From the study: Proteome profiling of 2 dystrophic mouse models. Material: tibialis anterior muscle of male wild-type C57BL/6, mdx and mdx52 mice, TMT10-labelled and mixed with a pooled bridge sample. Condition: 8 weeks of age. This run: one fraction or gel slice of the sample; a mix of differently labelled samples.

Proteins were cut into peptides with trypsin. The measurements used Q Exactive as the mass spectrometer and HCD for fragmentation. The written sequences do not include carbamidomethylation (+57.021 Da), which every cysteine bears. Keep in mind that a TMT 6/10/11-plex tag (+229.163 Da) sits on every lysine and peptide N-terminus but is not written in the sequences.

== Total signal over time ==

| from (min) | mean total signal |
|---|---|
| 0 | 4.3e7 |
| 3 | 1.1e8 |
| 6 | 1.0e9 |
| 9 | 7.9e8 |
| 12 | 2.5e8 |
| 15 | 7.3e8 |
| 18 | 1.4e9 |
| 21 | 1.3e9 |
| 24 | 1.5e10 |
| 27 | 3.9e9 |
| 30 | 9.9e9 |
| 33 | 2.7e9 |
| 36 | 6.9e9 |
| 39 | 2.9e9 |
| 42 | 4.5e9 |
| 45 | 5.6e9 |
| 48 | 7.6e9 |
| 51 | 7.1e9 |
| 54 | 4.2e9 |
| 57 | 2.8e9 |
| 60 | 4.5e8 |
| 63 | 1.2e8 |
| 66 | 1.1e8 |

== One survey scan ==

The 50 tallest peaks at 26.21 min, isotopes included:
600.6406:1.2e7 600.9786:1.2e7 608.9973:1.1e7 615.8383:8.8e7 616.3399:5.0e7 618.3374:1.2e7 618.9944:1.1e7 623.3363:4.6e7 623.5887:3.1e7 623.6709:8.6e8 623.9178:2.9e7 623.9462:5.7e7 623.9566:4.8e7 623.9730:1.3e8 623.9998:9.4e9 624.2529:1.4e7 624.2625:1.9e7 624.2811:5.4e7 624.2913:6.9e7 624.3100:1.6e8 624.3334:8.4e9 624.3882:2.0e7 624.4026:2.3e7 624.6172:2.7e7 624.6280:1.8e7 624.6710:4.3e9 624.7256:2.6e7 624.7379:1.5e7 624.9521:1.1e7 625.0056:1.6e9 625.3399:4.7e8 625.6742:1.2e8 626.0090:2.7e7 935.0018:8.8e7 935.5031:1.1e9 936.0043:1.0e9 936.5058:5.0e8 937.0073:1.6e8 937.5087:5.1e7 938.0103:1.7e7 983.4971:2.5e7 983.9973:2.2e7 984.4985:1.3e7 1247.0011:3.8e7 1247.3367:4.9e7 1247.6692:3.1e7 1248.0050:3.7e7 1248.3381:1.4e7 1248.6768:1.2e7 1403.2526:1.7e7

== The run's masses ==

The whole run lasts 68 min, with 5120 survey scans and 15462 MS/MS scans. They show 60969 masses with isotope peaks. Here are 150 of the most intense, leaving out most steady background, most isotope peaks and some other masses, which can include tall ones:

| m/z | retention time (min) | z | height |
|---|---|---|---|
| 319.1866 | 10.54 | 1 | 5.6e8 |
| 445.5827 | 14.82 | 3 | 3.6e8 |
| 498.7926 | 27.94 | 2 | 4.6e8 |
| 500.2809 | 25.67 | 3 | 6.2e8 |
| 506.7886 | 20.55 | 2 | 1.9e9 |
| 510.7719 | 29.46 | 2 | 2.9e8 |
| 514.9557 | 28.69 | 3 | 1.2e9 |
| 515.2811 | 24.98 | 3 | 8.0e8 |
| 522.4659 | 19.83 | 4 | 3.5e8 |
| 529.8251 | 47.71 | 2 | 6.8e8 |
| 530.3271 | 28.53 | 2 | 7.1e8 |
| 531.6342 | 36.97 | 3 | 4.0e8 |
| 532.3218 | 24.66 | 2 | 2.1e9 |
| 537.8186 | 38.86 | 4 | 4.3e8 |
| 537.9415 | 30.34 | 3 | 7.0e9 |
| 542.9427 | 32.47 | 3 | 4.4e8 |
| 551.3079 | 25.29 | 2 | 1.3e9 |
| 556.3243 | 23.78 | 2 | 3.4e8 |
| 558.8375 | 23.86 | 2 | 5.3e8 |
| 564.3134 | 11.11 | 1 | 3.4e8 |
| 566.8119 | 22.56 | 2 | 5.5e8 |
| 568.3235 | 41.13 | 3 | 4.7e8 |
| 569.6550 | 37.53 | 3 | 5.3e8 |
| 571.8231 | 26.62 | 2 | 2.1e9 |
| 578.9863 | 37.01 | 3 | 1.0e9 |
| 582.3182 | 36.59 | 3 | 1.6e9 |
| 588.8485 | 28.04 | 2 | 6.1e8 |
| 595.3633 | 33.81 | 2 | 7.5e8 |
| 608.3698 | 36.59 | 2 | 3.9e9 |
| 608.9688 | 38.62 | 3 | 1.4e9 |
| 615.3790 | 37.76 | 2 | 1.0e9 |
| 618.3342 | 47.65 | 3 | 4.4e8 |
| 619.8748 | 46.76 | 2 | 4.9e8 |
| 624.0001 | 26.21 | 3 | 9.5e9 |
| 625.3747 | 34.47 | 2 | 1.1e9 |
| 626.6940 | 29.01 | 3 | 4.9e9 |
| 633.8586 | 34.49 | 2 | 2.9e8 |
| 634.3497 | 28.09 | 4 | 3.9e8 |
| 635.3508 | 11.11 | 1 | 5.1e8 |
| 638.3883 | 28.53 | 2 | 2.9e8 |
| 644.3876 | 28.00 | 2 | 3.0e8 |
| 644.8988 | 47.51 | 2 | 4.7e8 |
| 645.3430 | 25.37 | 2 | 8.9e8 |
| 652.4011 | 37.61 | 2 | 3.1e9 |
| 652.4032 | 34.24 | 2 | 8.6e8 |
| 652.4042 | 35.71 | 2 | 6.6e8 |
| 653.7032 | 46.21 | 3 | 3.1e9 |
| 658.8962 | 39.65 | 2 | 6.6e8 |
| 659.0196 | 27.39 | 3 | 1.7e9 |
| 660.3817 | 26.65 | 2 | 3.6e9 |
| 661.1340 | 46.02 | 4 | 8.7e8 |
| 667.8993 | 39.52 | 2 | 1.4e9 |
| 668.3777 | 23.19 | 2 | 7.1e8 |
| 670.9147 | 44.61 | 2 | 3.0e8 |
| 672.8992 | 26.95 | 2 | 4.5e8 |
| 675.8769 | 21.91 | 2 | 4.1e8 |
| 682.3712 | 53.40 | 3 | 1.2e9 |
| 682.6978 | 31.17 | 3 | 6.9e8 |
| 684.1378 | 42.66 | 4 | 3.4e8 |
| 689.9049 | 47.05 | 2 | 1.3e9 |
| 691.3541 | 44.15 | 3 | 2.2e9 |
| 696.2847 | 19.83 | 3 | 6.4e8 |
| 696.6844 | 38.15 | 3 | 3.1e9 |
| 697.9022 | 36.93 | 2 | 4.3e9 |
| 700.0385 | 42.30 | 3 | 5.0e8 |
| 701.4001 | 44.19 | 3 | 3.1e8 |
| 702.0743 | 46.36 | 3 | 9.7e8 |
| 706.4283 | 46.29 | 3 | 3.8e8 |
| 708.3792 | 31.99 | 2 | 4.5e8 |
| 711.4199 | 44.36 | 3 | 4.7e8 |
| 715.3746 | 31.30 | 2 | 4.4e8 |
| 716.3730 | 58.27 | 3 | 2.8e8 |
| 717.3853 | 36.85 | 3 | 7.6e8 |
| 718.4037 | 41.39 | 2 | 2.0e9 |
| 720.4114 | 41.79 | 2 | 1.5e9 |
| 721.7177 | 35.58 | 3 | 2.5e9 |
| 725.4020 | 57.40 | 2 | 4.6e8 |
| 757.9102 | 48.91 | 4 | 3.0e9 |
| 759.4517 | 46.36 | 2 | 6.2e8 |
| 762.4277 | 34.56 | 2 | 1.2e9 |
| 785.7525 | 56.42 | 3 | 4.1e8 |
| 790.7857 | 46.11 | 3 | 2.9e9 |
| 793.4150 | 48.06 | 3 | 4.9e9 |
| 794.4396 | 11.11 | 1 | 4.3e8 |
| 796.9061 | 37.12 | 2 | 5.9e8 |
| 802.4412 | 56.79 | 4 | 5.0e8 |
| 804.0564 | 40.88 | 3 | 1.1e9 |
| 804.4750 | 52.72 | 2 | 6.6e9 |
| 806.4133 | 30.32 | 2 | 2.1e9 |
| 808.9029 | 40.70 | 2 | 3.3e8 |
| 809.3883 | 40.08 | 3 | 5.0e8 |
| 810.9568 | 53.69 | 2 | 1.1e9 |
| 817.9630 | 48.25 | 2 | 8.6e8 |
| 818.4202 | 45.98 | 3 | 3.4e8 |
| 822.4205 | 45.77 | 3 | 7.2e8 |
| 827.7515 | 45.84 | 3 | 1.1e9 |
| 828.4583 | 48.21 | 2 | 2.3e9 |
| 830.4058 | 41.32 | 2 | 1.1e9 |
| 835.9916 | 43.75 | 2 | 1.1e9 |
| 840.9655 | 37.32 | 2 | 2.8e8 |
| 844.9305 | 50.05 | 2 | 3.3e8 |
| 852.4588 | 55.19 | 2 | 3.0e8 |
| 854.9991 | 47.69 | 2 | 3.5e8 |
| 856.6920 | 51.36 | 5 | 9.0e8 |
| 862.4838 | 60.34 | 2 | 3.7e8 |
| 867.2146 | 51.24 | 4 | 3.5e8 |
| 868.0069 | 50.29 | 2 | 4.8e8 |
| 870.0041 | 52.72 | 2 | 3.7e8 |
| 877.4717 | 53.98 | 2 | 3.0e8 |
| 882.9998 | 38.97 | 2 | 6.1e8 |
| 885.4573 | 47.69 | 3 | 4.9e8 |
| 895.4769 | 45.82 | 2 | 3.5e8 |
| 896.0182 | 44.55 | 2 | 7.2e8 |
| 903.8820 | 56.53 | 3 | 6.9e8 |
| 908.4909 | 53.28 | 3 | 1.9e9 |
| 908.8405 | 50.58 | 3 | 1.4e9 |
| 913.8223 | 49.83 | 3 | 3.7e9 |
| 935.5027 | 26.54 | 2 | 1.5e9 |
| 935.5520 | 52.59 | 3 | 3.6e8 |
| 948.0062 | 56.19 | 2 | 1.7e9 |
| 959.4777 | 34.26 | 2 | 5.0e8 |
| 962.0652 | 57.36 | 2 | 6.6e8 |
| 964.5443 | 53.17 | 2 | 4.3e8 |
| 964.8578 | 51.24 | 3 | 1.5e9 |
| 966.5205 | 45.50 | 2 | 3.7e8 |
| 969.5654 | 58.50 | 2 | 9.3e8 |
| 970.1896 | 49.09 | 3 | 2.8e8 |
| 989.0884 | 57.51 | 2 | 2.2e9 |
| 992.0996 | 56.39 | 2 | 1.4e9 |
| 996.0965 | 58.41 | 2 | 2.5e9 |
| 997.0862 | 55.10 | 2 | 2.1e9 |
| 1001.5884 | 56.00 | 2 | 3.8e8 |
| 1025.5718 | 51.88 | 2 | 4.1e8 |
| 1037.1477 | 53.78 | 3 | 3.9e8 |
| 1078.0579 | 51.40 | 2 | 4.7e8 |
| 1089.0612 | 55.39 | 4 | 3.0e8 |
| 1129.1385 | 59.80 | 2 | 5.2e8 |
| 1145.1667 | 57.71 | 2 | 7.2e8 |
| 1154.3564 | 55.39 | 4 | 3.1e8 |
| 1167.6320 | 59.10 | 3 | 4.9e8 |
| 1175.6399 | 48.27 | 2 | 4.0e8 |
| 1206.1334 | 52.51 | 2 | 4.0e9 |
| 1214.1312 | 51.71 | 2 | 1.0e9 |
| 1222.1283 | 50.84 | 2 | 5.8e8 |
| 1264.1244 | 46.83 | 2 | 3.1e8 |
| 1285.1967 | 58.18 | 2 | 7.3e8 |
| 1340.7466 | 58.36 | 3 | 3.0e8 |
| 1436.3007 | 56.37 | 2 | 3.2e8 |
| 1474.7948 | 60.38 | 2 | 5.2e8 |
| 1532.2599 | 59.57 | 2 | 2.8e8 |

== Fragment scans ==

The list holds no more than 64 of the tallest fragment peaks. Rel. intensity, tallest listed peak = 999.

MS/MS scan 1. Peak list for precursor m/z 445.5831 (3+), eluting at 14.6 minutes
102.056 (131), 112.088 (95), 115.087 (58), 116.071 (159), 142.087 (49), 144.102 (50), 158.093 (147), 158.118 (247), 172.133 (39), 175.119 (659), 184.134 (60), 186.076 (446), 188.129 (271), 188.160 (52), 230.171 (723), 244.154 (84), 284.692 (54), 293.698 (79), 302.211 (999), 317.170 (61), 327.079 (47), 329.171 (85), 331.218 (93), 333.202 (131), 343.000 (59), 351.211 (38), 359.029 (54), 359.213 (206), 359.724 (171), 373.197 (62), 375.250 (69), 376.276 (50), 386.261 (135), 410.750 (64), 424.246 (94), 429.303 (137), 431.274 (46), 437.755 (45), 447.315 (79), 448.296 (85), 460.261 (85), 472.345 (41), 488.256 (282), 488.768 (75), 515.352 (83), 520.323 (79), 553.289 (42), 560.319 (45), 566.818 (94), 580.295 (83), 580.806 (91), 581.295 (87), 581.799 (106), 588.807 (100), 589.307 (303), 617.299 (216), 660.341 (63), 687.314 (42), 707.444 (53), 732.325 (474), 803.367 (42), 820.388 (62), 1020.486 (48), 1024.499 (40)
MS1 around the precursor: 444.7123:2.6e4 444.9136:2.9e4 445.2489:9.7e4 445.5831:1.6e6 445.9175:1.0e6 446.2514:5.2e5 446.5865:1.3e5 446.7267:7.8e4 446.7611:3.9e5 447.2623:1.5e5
Fragment matches: y1 +R 175.119, y3^2 +AK 302.211, y4^2 +D 359.724, y5^2 +E 424.246, y6^2 +E 488.768, b1 +E 359.213, b2 +E 488.256, b3 +E 617.299, b4 +D 732.325, b5 +A 803.367, y1-17 158.093, y2-17 515.352, y3-17^2 293.698, y4-17^2 351.211, a1 331.218, a2 460.261, a3 589.307, internal AK 429.303, immonium E 102.056, immonium R-17 112.088, intact tag 230.171
Ranking:
- EEEDAKR	very high, 99%

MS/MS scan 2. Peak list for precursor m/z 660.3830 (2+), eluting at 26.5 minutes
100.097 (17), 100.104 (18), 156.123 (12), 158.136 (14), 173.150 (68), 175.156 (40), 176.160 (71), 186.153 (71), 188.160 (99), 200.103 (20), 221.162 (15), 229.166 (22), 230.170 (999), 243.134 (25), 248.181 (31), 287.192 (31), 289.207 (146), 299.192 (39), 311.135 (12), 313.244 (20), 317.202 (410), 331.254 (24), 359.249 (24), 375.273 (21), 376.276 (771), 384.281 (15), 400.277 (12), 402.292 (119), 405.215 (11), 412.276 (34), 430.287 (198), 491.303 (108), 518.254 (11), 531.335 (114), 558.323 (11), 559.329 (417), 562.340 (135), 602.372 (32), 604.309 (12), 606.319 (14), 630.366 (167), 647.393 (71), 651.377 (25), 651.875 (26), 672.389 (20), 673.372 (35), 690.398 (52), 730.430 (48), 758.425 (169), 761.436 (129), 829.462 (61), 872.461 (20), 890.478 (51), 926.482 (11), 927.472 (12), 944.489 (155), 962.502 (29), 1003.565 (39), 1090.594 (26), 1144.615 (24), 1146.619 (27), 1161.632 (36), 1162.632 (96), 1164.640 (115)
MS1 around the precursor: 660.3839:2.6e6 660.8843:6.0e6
Fragment matches: y1 +K 376.276, y2 +D 491.303, y3 +A 562.340, y4 +Q 690.398, y5 +A 761.436, y6 +E 890.478, y7 +L 1003.565, b1 +S 317.202, b2 +L 430.287, b3 +E 559.329, b4 +A 630.366, b5 +Q 758.425, b6 +A 829.462, b7 +D 944.489, y1-17 359.249, y4-18 672.389, y4-17 673.372, y6-18 872.461, b2-18 412.276, b7-18 926.482, a1 289.207, a2 402.292, a3 531.335, a4 602.372, a5 730.430, precursor-18^2 651.377, precursor-17^2 651.875, internal AQ 200.103, internal LE 243.134, intact tag 230.170
Ranking:
- SLEAQADK	very high, 99%

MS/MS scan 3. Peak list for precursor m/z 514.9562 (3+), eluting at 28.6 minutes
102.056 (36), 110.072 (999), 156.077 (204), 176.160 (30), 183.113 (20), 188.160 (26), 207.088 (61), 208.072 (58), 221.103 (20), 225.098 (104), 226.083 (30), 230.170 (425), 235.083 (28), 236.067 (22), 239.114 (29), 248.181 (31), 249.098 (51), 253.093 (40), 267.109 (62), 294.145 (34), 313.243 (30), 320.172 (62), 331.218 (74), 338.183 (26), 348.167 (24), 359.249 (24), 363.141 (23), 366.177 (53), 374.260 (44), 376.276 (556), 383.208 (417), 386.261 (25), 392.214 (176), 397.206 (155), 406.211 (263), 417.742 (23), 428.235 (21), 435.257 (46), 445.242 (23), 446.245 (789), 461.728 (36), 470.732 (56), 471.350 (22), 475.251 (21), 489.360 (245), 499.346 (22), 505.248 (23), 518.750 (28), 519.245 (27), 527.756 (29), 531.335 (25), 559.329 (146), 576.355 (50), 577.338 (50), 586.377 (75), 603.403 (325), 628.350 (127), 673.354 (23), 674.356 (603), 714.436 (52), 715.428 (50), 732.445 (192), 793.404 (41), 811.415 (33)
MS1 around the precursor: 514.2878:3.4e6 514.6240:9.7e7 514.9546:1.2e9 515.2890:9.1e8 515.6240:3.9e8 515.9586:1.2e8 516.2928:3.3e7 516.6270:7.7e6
Fragment matches: y1 +K 376.276, y2 +L 489.360, y3 +N 603.403, y4 +E 732.445, y5^2 +H 435.257, b1 +T 331.218, b2 +D 446.245, b3 +L 559.329, b4 +N(deam) 674.356, b5 +H 811.415, b5^2 406.211, b6^2 +E 470.732, b7^2 +N 527.756, y1-17 359.249, y2-18 471.350, y3-17 586.377, y4-18 714.436, b2-18 428.235, b5-18 793.404, b5-18^2 397.206, b6-18^2 461.728, b7-18^2 518.750, b7-17^2 519.245, a3 531.335, internal N(deam)H-28 225.098, internal HE-28 239.114, internal HE-18 249.098, internal N(deam)H 253.093, internal HE 267.109, internal LN(deam)H 366.177, immonium E 102.056, immonium H 110.072, intact tag 230.170
Ranking:
- TDLN(deam)HENLK	very high, 99%

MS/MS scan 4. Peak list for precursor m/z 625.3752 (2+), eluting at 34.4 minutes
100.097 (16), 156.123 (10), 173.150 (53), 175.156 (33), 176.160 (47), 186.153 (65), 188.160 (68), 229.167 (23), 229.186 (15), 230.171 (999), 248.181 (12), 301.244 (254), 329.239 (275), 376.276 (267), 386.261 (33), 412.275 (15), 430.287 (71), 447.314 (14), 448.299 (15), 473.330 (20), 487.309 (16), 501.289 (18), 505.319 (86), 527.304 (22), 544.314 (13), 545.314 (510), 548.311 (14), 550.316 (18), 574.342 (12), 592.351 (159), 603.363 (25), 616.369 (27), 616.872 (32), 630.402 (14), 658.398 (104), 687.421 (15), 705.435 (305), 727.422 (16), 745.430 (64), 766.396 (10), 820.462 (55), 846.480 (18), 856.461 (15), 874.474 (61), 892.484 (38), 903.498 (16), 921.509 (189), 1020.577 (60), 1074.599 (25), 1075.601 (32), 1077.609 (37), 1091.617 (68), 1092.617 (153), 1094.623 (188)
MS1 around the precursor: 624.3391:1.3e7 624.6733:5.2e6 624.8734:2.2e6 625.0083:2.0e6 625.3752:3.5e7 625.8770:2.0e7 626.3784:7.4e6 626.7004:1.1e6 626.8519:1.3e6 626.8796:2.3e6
Fragment matches: y1 +K 376.276, y2 +E 505.319, y3 +S 592.351, y4 +L 705.435, y5 +D 820.462, y6 +T 921.509, b1 +V 329.239, b2 +T 430.287, b3 +D 545.314, b4 +L 658.398, b5 +S 745.430, b6 +E 874.474, y2-18 487.309, y3-18 574.342, y4-18 687.421, y6-18 903.498, b2-18 412.275, b3-18 527.304, b5-18 727.422, b6-18 856.461, a1 301.244, a4 630.402, a6 846.480, precursor-18^2 616.369, intact tag 230.171, precursor-18^2+i 616.872
Ranking:
- VTDLSEK	very high, 99%

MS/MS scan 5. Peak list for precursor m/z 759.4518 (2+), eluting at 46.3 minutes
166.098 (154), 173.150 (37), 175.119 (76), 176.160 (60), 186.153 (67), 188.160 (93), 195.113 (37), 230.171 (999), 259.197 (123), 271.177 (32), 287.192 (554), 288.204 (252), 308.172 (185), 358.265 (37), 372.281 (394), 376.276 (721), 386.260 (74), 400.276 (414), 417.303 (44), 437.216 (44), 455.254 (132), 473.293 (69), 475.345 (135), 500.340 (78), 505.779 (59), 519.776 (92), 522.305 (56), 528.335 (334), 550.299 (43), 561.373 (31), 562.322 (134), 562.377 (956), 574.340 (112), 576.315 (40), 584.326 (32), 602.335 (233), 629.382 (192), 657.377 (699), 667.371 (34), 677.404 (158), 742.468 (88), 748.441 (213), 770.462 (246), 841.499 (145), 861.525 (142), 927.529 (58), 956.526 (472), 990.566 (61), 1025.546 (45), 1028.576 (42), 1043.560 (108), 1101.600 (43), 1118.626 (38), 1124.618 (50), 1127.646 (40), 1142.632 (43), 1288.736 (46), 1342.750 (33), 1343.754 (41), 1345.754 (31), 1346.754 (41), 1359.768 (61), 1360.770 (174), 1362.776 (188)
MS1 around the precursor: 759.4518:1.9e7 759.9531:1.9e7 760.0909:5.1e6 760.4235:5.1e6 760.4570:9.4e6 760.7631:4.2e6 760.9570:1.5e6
Fragment matches: y1 +K 376.276, y2 +V 475.345, y3 +S 562.377, y4 +D 677.404, y5 +A 748.441, y6 +I 861.525, y7 +E 990.566, y8 +Q 1118.626, b1 +G 287.192, b2 +I 400.276, b3 +Q 528.335, b4 +E 657.377, b5 +I 770.462, b6 +A 841.499, b7 +D 956.526, b8 +S 1043.560, b9 +V 1142.632, y1-18 358.265, y8-17 1101.600, b8-18 1025.546, b9-18 1124.618, a1 259.197, a2 372.281, a3 500.340, a4 629.382, a5 742.468, intact tag 230.171
Ranking:
- GIQEIADSVK	very high, 99%

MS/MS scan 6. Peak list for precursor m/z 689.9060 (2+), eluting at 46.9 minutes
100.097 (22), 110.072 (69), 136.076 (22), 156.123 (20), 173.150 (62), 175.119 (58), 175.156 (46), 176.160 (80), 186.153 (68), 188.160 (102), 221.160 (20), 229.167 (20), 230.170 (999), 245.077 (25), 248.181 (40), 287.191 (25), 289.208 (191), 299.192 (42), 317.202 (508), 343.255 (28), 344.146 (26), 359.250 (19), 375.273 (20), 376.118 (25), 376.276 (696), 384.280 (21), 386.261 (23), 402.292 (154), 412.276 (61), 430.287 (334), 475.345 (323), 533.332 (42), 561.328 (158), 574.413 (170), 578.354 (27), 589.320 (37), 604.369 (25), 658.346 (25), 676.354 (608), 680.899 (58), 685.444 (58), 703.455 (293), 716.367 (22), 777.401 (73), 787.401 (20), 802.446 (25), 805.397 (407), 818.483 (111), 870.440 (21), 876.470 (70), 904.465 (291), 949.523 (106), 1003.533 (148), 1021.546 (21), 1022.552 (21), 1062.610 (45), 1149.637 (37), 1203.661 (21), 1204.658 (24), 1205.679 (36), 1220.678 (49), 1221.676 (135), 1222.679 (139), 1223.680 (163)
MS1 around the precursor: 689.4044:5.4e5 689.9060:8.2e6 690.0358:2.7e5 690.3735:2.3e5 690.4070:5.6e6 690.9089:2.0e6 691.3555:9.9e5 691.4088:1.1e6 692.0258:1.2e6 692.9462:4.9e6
Fragment matches: y1 +K 376.276, y2 +V 475.345, y3 +V 574.413, y4 +E 703.455, y5 +D 818.483, y6 +M 949.523, y7 +L 1062.610, b1 +S 317.202, b2 +L 430.287, b3 +M 561.328, b4 +D 676.354, b5 +E 805.397, b6 +V 904.465, b7 +V 1003.533, y1-17 359.250, y4-18 685.444, b2-18 412.276, b4-18 658.346, a1 289.208, a2 402.292, a3 533.332, a5 777.401, a6 876.470, precursor-18^2 680.899, internal DE 245.077, internal DEV 344.146, internal MDE 376.118, intact tag 230.170
Ranking:
- SLMDEVVK	very high, 99%

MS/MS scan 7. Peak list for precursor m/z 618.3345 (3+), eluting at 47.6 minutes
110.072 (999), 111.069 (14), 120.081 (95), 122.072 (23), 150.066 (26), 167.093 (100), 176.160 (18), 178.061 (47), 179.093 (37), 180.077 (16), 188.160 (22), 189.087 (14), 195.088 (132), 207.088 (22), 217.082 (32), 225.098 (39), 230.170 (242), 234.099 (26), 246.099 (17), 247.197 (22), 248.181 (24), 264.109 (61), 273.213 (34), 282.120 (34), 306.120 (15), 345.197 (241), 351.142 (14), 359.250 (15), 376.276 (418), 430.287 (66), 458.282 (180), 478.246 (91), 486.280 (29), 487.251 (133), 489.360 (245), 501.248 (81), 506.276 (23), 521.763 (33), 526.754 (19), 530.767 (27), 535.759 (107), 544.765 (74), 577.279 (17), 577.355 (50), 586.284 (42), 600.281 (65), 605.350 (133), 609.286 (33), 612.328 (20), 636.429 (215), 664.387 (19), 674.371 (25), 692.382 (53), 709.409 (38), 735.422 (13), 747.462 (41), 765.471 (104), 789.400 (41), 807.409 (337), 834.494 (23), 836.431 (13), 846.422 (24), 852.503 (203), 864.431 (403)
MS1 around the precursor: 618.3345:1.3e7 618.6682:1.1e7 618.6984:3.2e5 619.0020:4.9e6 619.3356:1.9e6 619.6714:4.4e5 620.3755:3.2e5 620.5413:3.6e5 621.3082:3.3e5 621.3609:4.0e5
Fragment matches: y1 +K 376.276, y2 +L 489.360, y3 +F 636.429, y4 +E 765.471, y5 +S 852.503, b1 +D 345.197, b2 +L 458.282, b3 +F 605.350, b4 +S 692.382, b5 +D 807.409, b6 +G 864.431, b7^2 +H 501.248, b8^2 +S 544.765, b9^2 +E 609.286, y1-17 359.250, y4-18 747.462, y5-18 834.494, y6-18^2 486.280, b4-18 674.371, b5-18 789.400, b6-18 846.422, b8-18^2 535.759, b9-18^2 600.281, a2 430.287, a3 577.355, a4 664.387, a6 836.431, precursor-18^3 612.328, internal GH-28 167.093, internal SE-28 189.087, internal GH 195.088, internal HS-18 207.088, internal SE 217.082, internal HS 225.098, internal GHS-18 264.109, internal GHS 282.120, immonium H 110.072, immonium F 120.081, intact tag 230.170
Ranking:
- DLFSDGHSEFLK	very high, 99%

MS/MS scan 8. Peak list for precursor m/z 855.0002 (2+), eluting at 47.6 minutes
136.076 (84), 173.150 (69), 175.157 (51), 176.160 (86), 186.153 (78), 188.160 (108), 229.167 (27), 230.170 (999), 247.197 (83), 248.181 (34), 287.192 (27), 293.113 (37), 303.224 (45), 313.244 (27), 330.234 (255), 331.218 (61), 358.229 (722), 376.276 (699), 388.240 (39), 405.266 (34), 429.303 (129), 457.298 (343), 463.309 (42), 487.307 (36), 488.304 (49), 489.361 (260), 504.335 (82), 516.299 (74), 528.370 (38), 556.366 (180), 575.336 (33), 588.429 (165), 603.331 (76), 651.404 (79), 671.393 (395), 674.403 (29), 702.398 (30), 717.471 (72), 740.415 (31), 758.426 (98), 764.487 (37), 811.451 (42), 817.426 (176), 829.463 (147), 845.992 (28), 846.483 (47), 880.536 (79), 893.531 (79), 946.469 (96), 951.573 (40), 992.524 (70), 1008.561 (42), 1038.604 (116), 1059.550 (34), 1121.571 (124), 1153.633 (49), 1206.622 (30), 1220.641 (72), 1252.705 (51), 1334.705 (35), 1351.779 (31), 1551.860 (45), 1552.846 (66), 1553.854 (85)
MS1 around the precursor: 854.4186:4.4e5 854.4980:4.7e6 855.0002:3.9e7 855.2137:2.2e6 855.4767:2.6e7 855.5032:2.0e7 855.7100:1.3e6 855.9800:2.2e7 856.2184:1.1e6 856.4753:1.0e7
Fragment matches: y1 +K 376.276, y2 +I 489.361, y3 +V 588.429, y4 +E 717.471, y5 +Y 880.536, y6 +A 951.573, y7 +S 1038.604, y8 +D 1153.633, y9 +V 1252.705, y10 +V 1351.779, b1 +Q 358.229, b2 +V 457.298, b3 +V 556.366, b4 +D 671.393, b5 +S 758.426, b6 +A 829.463, b7 +Y 992.524, b8 +E 1121.571, b9 +V 1220.641, b5-18 740.415, b6-18 811.451, a1 330.234, a2 429.303, a3 528.370, precursor-18^2 845.992, precursor-17^2 846.483, internal YE 293.113, immonium Y 136.076, intact tag 230.170
Ranking:
- QVVDSAYEVIK	very high, 99%

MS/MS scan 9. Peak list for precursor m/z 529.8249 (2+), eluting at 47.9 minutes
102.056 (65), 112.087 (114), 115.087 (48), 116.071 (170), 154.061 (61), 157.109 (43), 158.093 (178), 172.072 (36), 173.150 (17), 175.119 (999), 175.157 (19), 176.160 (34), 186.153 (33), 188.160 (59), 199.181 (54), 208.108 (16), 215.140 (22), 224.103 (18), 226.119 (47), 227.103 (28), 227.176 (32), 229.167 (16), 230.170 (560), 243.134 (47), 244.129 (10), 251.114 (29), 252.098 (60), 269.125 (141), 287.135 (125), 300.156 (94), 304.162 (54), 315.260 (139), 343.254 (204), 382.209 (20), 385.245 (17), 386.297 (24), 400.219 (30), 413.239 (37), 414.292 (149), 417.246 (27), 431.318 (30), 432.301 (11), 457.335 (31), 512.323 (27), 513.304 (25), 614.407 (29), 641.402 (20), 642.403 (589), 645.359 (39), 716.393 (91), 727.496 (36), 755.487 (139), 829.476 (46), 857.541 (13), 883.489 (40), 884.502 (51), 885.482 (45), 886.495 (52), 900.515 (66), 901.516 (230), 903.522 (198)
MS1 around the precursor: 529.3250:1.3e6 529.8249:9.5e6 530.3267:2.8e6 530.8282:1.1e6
Fragment matches: y1 +R 175.119, y2 +E 304.162, y3 +I 417.246, y5 +DL 645.359, y6 +A 716.393, b1 +L 343.254, b2 +A 414.292, b4 +DL 642.403, b5 +I 755.487, y1-18 157.109, y1-17 158.093, y2-17 287.135, y3-17 400.219, y4-18 512.323, y4-17 513.304, a1 315.260, a2 386.297, a4 614.407, a5 727.496, internal LI-28 199.181, internal IE-28 215.140, internal LI 227.176, internal IE 243.134, internal ADL 300.156, internal ADLI 413.239, immonium E 102.056, immonium R-17 112.087, intact tag 230.170
Ranking:
- LADLIER	moderate, 75%
- IADIIER	very low, 15%
The sequence fits with Ile and with Leu.

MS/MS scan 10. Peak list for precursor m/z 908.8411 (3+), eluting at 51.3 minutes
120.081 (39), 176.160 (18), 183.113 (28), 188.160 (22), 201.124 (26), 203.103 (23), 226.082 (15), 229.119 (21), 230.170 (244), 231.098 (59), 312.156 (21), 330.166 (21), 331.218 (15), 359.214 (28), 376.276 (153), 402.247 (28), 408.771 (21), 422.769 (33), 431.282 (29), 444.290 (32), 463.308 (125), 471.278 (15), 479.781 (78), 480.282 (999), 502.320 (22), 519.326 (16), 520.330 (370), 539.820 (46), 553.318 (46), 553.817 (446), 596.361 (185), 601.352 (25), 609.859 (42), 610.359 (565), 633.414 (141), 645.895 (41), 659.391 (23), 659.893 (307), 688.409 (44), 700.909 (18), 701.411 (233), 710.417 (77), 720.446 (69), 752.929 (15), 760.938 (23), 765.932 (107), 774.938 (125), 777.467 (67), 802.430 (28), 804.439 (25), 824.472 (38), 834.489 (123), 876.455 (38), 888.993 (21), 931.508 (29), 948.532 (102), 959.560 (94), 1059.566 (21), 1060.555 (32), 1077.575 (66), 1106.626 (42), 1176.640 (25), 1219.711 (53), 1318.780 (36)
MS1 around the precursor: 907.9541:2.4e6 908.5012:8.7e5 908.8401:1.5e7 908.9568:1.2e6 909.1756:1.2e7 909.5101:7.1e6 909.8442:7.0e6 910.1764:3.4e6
Fragment matches: y1 +K 376.276, y2 +S 463.308, y3 +G 520.330, y4 +L 633.414, y5 +S 720.446, y6 +G 777.467, y7 +G 834.489, y8 +N 948.532, y9 +E 1077.575, y10 +V 1176.640, b1 +E 359.214, b4^2 +KGA 422.769, b5 +D 959.560, b5^2 480.282, b6 +F 1106.626, b6^2 553.817, b7 +L 1219.711, b7^2 610.359, b8 +V 1318.780, b8^2 659.893, b9^2 +T 710.417, b10^2 +E 774.938, b11^2 +V 824.472, b12^2 +E 888.993, y3-18 502.320, y8-17 931.508, y9-18 1059.566, y9-17 1060.555, b5-18^2 471.278, b7-18^2 601.352, b9-18^2 701.411, b10-18^2 765.932, a1 331.218, internal VT-18 183.113, internal VT 201.124, internal TE-28 203.103, internal EV 229.119, internal TE 231.098, internal VTE-18 312.156, internal VTE 330.166, immonium F 120.081, intact tag 230.170
Ranking:
- EKGADFLVTEVENGGSLGSK	very high, 99%

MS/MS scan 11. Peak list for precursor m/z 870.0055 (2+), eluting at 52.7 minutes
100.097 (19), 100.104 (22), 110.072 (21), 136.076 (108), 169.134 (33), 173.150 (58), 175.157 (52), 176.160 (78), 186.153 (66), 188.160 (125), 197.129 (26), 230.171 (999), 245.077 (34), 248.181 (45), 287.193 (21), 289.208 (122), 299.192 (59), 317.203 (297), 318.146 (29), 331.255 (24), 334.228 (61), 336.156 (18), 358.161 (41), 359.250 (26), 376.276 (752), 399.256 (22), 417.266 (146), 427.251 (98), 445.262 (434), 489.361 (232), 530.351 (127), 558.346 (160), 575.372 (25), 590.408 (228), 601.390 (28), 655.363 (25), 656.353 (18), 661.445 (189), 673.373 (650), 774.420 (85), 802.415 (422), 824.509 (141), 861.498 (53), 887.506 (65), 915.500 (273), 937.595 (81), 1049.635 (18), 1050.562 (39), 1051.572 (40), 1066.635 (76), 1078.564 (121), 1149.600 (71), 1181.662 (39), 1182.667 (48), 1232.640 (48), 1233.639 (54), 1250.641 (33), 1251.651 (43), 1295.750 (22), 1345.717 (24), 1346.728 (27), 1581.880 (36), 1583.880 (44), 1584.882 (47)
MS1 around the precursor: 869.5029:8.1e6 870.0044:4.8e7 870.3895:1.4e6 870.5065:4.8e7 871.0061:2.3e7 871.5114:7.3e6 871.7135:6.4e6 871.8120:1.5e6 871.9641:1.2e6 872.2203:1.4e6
Fragment matches: y1 +K 376.276, y2 +I 489.361, y3 +T 590.408, y4 +A 661.445, y5 +Y 824.509, y6 +L 937.595, y7 +E 1066.635, y8 +D 1181.662, b1 +S 317.203, b2 +Q 445.262, b3 +I 558.346, b4 +D 673.373, b5 +E 802.415, b6 +L 915.500, b7 +Y 1078.564, b8 +A 1149.600, b9 +T 1250.641, y1-17 359.250, b2-18 427.251, b4-18 655.363, b4-17 656.353, b9-18 1232.640, b10-18 1345.717, a1 289.208, a2 417.266, a3 530.351, a5 774.420, a6 887.506, a7 1050.562, precursor-17^2 861.498, internal DE 245.077, internal YAT-18 318.146, internal YAT 336.156, internal IDE 358.161, immonium Y 136.076, intact tag 230.171, a7+i 1051.572, y8+i 1182.667, b9-18+i 1233.639, b9+i 1251.651, b10-18+i 1346.728
Ranking:
- SQIDELYATIK	very high, 99%

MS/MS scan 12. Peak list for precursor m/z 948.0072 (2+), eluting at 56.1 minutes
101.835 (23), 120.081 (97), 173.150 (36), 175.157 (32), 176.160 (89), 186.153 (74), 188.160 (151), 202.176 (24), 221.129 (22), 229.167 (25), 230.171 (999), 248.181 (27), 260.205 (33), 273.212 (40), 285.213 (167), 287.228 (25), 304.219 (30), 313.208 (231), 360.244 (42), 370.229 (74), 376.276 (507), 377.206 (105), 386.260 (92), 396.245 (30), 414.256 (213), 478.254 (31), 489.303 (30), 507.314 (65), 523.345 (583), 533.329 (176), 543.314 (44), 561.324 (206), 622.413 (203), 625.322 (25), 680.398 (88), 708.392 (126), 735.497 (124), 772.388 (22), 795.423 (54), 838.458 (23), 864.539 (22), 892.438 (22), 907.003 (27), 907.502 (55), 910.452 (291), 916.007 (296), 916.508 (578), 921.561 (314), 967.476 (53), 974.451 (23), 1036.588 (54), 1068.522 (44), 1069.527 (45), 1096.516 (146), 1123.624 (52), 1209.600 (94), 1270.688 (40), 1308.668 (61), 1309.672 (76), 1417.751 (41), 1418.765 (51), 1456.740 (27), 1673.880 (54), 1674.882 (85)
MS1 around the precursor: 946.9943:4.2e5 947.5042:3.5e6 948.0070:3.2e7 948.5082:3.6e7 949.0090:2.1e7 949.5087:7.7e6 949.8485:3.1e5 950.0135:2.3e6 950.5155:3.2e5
Fragment matches: y1 +K 376.276, y2 +F 523.345, y3 +V 622.413, y4 +L 735.497, y5 +E 864.539, y6 +G 921.561, y7 +D 1036.588, y8 +S 1123.624, y9 +F 1270.688, y10 +F 1417.751, b1 +M(ox) 377.206, b2 +T 478.254, b3 +F 625.322, b4 +F 772.388, b6 +SD 974.451, b2-64 414.256, b3-64 561.324, b4-64 708.392, b5-64 795.423, b6-64 910.452, b7-64 967.476, b8-64 1096.516, b9-64 1209.600, b10-64 1308.668, precursor-64^2 916.007, immonium F 120.081, intact tag 230.171, precursor-64^2+i 916.508, b10-64+i 1309.672, y10+i 1418.765
Ranking:
- M(ox)TFFSDGELVFK	very high, 99%

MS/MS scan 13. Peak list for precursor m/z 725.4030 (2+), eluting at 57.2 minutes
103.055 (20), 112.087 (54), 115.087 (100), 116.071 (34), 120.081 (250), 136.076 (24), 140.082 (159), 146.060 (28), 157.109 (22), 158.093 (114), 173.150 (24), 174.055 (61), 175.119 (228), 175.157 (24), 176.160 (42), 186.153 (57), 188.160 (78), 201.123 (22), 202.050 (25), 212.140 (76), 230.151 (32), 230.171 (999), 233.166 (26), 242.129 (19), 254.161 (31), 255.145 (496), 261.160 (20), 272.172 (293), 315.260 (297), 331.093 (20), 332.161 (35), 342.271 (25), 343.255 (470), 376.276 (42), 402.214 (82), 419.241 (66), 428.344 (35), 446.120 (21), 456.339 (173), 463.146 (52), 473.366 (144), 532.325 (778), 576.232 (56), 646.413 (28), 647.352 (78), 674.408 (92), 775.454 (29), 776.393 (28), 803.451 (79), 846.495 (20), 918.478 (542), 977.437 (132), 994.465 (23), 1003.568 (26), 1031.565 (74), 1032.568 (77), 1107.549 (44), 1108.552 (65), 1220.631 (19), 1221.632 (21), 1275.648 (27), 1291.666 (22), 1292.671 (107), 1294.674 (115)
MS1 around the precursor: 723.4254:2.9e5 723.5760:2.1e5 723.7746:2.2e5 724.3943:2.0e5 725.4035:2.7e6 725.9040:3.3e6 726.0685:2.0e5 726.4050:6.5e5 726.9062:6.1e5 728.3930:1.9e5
Fragment matches: y1 +R 175.119, y2 +P 272.172, y3 +F 419.241, y4 +I 532.325, y5 +D 647.352, y6 +E 776.393, y7 +W(diox) 994.465, y8 +I 1107.549, b1 +I 343.255, b2 +I 456.339, b3 +W(diox) 674.408, b4 +E 803.451, b5 +D 918.478, b6 +I 1031.565, y1-18 157.109, y1-17 158.093, y2-18 254.161, y2-17 255.145, y3-17 402.214, y7-17 977.437, a1 315.260, a2 428.344, a3 646.413, a4 775.454, a6 1003.568, internal IF-28 233.166, internal IF 261.160, internal IW(diox) 332.161, internal W(diox)ED 463.146, internal IW(diox)ED 576.232, immonium R-17 112.087, immonium F 120.081, intact tag 230.171, b6+i 1032.568
Ranking:
- IIW(diox)EDIFPR	high, 90%

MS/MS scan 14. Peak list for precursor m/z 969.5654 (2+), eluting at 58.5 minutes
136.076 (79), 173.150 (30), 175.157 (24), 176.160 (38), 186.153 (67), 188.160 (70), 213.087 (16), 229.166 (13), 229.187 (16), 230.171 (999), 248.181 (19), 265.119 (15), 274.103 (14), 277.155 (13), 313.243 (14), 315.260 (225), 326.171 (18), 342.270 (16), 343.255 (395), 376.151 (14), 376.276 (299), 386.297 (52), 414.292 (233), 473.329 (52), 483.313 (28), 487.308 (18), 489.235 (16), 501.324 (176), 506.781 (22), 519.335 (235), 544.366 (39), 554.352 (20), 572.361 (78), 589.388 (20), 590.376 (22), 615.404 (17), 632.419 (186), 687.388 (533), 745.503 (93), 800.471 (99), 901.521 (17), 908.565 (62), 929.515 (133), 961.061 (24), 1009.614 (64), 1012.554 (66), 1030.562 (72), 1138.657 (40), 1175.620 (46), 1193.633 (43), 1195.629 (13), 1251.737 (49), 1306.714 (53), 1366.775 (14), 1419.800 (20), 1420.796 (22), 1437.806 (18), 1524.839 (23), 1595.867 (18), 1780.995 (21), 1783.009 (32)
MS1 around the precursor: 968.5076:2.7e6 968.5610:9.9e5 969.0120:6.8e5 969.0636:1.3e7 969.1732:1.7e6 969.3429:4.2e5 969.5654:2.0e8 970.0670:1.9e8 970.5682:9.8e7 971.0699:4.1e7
Fragment matches: y1 +K 376.276, y2 +E(me) 519.335, y3 +L 632.419, y4 +L 745.503, y5 +Y 908.565, y6 +T 1009.614, y7 +E 1138.657, y8 +I 1251.737, y9 +D 1366.775, y10 +A 1437.806, y11 +S 1524.839, y12 +A 1595.867, b1 +L 343.255, b2 +A 414.292, b3 +S 501.324, b4 +A 572.361, b5 +D 687.388, b6 +I 800.471, b7 +E 929.515, b8 +T 1030.562, b9 +Y 1193.633, b10 +L 1306.714, b11 +L 1419.800, b3-18 483.313, b4-18 554.352, b8-18 1012.554, b9-18 1175.620, a1 315.260, a2 386.297, a3 473.329, a4 544.366, a7 901.521, internal TY 265.119, internal SAD 274.103, internal YL 277.155, immonium Y 136.076, intact tag 230.171, b11+i 1420.796
Ranking:
- LASADIETYLLE(me)K	high, 90%

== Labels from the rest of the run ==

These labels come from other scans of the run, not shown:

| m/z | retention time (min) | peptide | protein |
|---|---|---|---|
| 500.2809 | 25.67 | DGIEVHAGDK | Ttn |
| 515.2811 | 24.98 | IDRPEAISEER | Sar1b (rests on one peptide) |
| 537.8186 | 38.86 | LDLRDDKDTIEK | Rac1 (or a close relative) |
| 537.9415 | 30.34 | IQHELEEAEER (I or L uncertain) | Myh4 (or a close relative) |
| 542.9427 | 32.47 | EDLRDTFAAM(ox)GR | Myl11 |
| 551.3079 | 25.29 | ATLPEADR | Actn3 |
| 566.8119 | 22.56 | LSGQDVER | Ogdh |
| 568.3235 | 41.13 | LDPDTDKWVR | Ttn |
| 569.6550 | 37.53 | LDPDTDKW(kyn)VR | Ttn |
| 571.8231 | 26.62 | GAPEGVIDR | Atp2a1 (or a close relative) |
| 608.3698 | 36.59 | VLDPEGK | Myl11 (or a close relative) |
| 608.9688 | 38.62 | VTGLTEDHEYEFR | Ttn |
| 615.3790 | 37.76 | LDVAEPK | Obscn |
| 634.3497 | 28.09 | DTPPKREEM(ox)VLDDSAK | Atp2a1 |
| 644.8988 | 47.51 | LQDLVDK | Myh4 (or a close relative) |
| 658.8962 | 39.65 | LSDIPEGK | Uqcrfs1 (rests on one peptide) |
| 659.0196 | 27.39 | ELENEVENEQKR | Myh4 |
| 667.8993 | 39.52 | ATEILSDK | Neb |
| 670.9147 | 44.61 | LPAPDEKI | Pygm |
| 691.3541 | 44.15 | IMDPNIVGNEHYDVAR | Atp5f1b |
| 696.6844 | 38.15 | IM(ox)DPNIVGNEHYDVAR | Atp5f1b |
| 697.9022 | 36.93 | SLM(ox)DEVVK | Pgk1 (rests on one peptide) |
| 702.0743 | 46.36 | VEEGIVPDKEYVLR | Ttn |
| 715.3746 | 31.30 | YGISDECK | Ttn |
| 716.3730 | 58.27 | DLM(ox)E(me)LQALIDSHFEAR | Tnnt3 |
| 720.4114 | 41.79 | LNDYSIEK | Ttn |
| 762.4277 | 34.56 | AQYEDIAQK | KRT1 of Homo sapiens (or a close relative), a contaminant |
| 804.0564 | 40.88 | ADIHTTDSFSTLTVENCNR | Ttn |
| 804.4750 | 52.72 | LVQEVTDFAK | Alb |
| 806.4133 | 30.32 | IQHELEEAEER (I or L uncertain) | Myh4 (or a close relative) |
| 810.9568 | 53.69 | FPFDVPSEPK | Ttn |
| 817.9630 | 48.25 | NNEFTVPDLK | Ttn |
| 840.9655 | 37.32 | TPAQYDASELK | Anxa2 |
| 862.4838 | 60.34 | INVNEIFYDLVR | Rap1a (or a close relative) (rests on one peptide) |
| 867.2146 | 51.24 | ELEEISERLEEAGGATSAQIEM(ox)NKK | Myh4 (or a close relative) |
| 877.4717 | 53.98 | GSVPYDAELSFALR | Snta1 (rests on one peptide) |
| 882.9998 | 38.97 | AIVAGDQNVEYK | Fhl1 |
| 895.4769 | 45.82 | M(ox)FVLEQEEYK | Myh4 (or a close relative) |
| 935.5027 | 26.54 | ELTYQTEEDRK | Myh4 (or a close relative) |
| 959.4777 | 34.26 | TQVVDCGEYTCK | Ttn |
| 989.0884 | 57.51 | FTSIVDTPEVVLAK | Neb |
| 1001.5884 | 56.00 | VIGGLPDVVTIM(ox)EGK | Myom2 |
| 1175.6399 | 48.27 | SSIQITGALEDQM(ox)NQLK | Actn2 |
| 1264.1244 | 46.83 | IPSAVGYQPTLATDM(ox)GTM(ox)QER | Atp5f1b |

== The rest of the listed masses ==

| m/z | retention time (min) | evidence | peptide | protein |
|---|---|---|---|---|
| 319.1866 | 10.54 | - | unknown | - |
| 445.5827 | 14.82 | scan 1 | EEEDAKR | Tnnt3 |
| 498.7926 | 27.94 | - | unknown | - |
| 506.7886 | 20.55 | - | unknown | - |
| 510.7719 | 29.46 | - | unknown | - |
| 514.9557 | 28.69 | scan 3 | TDLN(deam)HENLK | Ckm |
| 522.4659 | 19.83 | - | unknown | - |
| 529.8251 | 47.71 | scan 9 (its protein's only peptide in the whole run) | LADLIER (I or L uncertain) | Aldh2 (or a close relative) (rests on one peptide) |
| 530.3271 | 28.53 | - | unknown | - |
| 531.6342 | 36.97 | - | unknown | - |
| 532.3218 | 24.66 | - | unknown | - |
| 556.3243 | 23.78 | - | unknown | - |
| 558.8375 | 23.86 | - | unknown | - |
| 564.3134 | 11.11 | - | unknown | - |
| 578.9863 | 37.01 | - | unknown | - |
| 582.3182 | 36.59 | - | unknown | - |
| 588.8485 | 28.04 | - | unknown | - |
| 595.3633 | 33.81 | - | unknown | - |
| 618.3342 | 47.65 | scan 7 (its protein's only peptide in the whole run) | DLFSDGHSEFLK | Pdia3 (rests on one peptide) |
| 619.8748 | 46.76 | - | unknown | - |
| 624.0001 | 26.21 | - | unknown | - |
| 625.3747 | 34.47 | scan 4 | VTDLSEK | Ttn |
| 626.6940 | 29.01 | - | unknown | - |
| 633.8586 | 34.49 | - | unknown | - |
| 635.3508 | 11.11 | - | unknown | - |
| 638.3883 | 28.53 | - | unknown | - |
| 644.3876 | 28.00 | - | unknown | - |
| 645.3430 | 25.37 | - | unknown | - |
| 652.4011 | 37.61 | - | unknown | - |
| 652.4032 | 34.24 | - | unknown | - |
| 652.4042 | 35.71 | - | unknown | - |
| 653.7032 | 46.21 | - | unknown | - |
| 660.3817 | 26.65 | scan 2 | SLEAQADK | Tpm2 |
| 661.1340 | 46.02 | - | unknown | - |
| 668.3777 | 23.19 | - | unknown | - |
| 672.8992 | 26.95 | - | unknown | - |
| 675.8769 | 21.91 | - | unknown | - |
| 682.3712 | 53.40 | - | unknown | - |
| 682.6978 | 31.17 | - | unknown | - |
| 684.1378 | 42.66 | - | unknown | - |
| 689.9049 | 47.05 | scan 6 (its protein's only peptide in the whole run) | SLMDEVVK | Pgk1 (rests on one peptide) |
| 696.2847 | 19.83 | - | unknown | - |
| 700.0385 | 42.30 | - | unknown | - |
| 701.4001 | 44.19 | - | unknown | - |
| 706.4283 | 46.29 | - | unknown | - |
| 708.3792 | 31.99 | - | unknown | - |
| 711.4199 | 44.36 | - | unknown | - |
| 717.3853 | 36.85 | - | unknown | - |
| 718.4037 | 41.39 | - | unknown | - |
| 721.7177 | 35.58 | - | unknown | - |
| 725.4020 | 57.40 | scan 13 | IIW(diox)EDIFPR | Agl |
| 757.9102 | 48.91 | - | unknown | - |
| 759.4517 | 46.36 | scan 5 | GIQEIADSVK | Pdhx |
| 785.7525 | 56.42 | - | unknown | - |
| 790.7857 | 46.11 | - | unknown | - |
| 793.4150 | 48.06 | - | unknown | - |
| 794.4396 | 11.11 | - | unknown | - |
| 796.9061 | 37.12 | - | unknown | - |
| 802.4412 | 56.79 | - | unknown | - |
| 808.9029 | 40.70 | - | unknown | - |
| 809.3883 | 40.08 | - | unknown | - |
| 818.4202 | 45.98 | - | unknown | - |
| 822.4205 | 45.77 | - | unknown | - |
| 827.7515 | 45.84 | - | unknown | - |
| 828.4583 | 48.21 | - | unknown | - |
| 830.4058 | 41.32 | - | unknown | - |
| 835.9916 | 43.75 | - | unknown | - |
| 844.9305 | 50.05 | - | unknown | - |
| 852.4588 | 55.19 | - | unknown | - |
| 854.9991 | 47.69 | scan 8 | QVVDSAYEVIK | Ldha |
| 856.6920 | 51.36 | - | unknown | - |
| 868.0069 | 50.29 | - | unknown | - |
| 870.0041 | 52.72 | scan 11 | SQIDELYATIK | Acsl1 |
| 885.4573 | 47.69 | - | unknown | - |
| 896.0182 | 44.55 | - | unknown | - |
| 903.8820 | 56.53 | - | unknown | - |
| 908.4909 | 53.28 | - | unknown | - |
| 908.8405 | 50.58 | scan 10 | EKGADFLVTEVENGGSLGSK | Pkm |
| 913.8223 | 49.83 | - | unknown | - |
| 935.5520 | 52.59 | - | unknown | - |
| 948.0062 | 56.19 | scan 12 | M(ox)TFFSDGELVFK | Srl (or a close relative) |
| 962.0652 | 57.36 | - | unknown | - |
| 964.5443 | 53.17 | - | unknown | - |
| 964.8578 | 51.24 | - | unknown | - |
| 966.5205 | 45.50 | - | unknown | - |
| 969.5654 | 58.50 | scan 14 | LASADIETYLLE(me)K | Myh4 (or a close relative) |
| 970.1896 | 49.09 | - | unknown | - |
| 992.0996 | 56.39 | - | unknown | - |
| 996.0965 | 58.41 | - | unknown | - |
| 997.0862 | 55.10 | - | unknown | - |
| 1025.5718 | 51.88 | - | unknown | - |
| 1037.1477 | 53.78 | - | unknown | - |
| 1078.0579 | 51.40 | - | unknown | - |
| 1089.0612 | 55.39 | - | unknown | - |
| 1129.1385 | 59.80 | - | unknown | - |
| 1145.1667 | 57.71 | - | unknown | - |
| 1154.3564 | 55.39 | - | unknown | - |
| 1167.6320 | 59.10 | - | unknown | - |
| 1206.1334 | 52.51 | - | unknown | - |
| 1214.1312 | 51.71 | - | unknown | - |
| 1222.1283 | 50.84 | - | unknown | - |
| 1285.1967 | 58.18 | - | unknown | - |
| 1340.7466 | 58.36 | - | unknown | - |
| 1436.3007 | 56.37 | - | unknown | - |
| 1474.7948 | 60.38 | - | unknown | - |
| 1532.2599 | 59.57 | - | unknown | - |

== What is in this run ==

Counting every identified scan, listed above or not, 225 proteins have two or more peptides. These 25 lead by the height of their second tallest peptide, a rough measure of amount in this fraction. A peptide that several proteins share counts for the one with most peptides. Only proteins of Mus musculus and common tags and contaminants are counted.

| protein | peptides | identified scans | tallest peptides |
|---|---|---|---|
| Myosin-4 (Myh4, Q5SX39) | 75 | 223 | 7.0e9 2.8e9 1.7e9 |
| Titin (Ttn, A2ASS6) | 175 | 239 | 1.5e9 1.4e9 1.1e9 |
| Nebulin (Neb, A0A571BF58) | 65 | 91 | 2.2e9 1.4e9 6.3e8 |
| Pyruvate kinase PKM (Pkm, P52480) | 4 | 13 | 6.3e9 1.4e9 1.6e7 |
| Myosin regulatory light chain 11 (Myl11, P97457) | 13 | 29 | 3.9e9 4.4e8 2.2e8 |
| Alpha-actinin-3 (Actn3, O88990) | 11 | 22 | 1.3e9 4.1e8 5.1e7 |
| Sarcoplasmic/endoplasmic reticulum calcium ATPase 1 (Atp2a1, Q8R429) | 18 | 42 | 2.1e9 3.9e8 1.6e8 |
| ATP synthase F(1) complex catalytic subunit beta, mitochondrial (Atp5f1b, P56480) | 9 | 34 | 3.1e9 3.1e8 3.0e7 |
| Troponin T, fast skeletal muscle (Tnnt3, Q9QZ47) | 7 | 14 | 3.6e8 2.8e8 9.9e7 |
| Myosin-1 (Myh1, Q5SX40) | 27 | 45 | 3.2e9 2.6e8 1.8e8 |
| Myosin light chain 1/3, skeletal muscle isoform (Myl1, P05977) | 7 | 16 | 4.0e8 2.3e8 2.0e8 |
| Long-chain-fatty-acid--CoA ligase 1 (Acsl1, P41216) | 4 | 6 | 3.7e8 2.1e8 4.4e6 |
| Actin, alpha skeletal muscle (Acta1, P68134) | 11 | 17 | 3.4e8 1.8e8 5.7e7 |
| Creatine kinase M-type (Ckm, P07310) | 8 | 26 | 1.2e9 1.6e8 5.2e7 |
| Tropomyosin beta chain (Tpm2, P58774) | 8 | 11 | 3.6e9 1.5e8 1.7e7 |
| Stress-70 protein, mitochondrial (Hspa9, P38647) | 8 | 11 | 1.6e8 1.1e8 3.5e7 |
| Pre-B-cell leukemia transcription factor-interacting protein 1 (Pbxip1, Q3TVI8) | 2 | 3 | 2.1e8 1.1e8 |
| 2-oxoglutarate dehydrogenase complex component E1 (Ogdh, Q60597) | 6 | 9 | 5.5e8 1.0e8 5.7e7 |
| Filamin-C (Flnc, Q8VHX6) | 9 | 10 | 2.2e8 9.4e7 5.8e7 |
| Keratin, type II cytoskeletal 1 (KRT1, P04264, Homo sapiens), a common contaminant | 3 | 4 | 1.2e9 9.0e7 6.8e6 |
| Albumin (Alb, P07724) | 8 | 14 | 6.6e9 8.9e7 4.1e7 |
| Very long-chain specific acyl-CoA dehydrogenase, mitochondrial (Acadvl, P50544) | 4 | 6 | 1.2e8 8.0e7 8.6e6 |
| Tropomyosin alpha-1 chain (Tpm1, P58771) | 16 | 28 | 1.9e8 7.9e7 7.6e7 |
| Glycogen phosphorylase, muscle form (Pygm, Q9WUB3) | 15 | 24 | 3.0e8 7.9e7 4.6e7 |
| Puromycin-sensitive aminopeptidase (Npepps, Q11011) | 2 | 2 | 7.9e7 7.6e7 |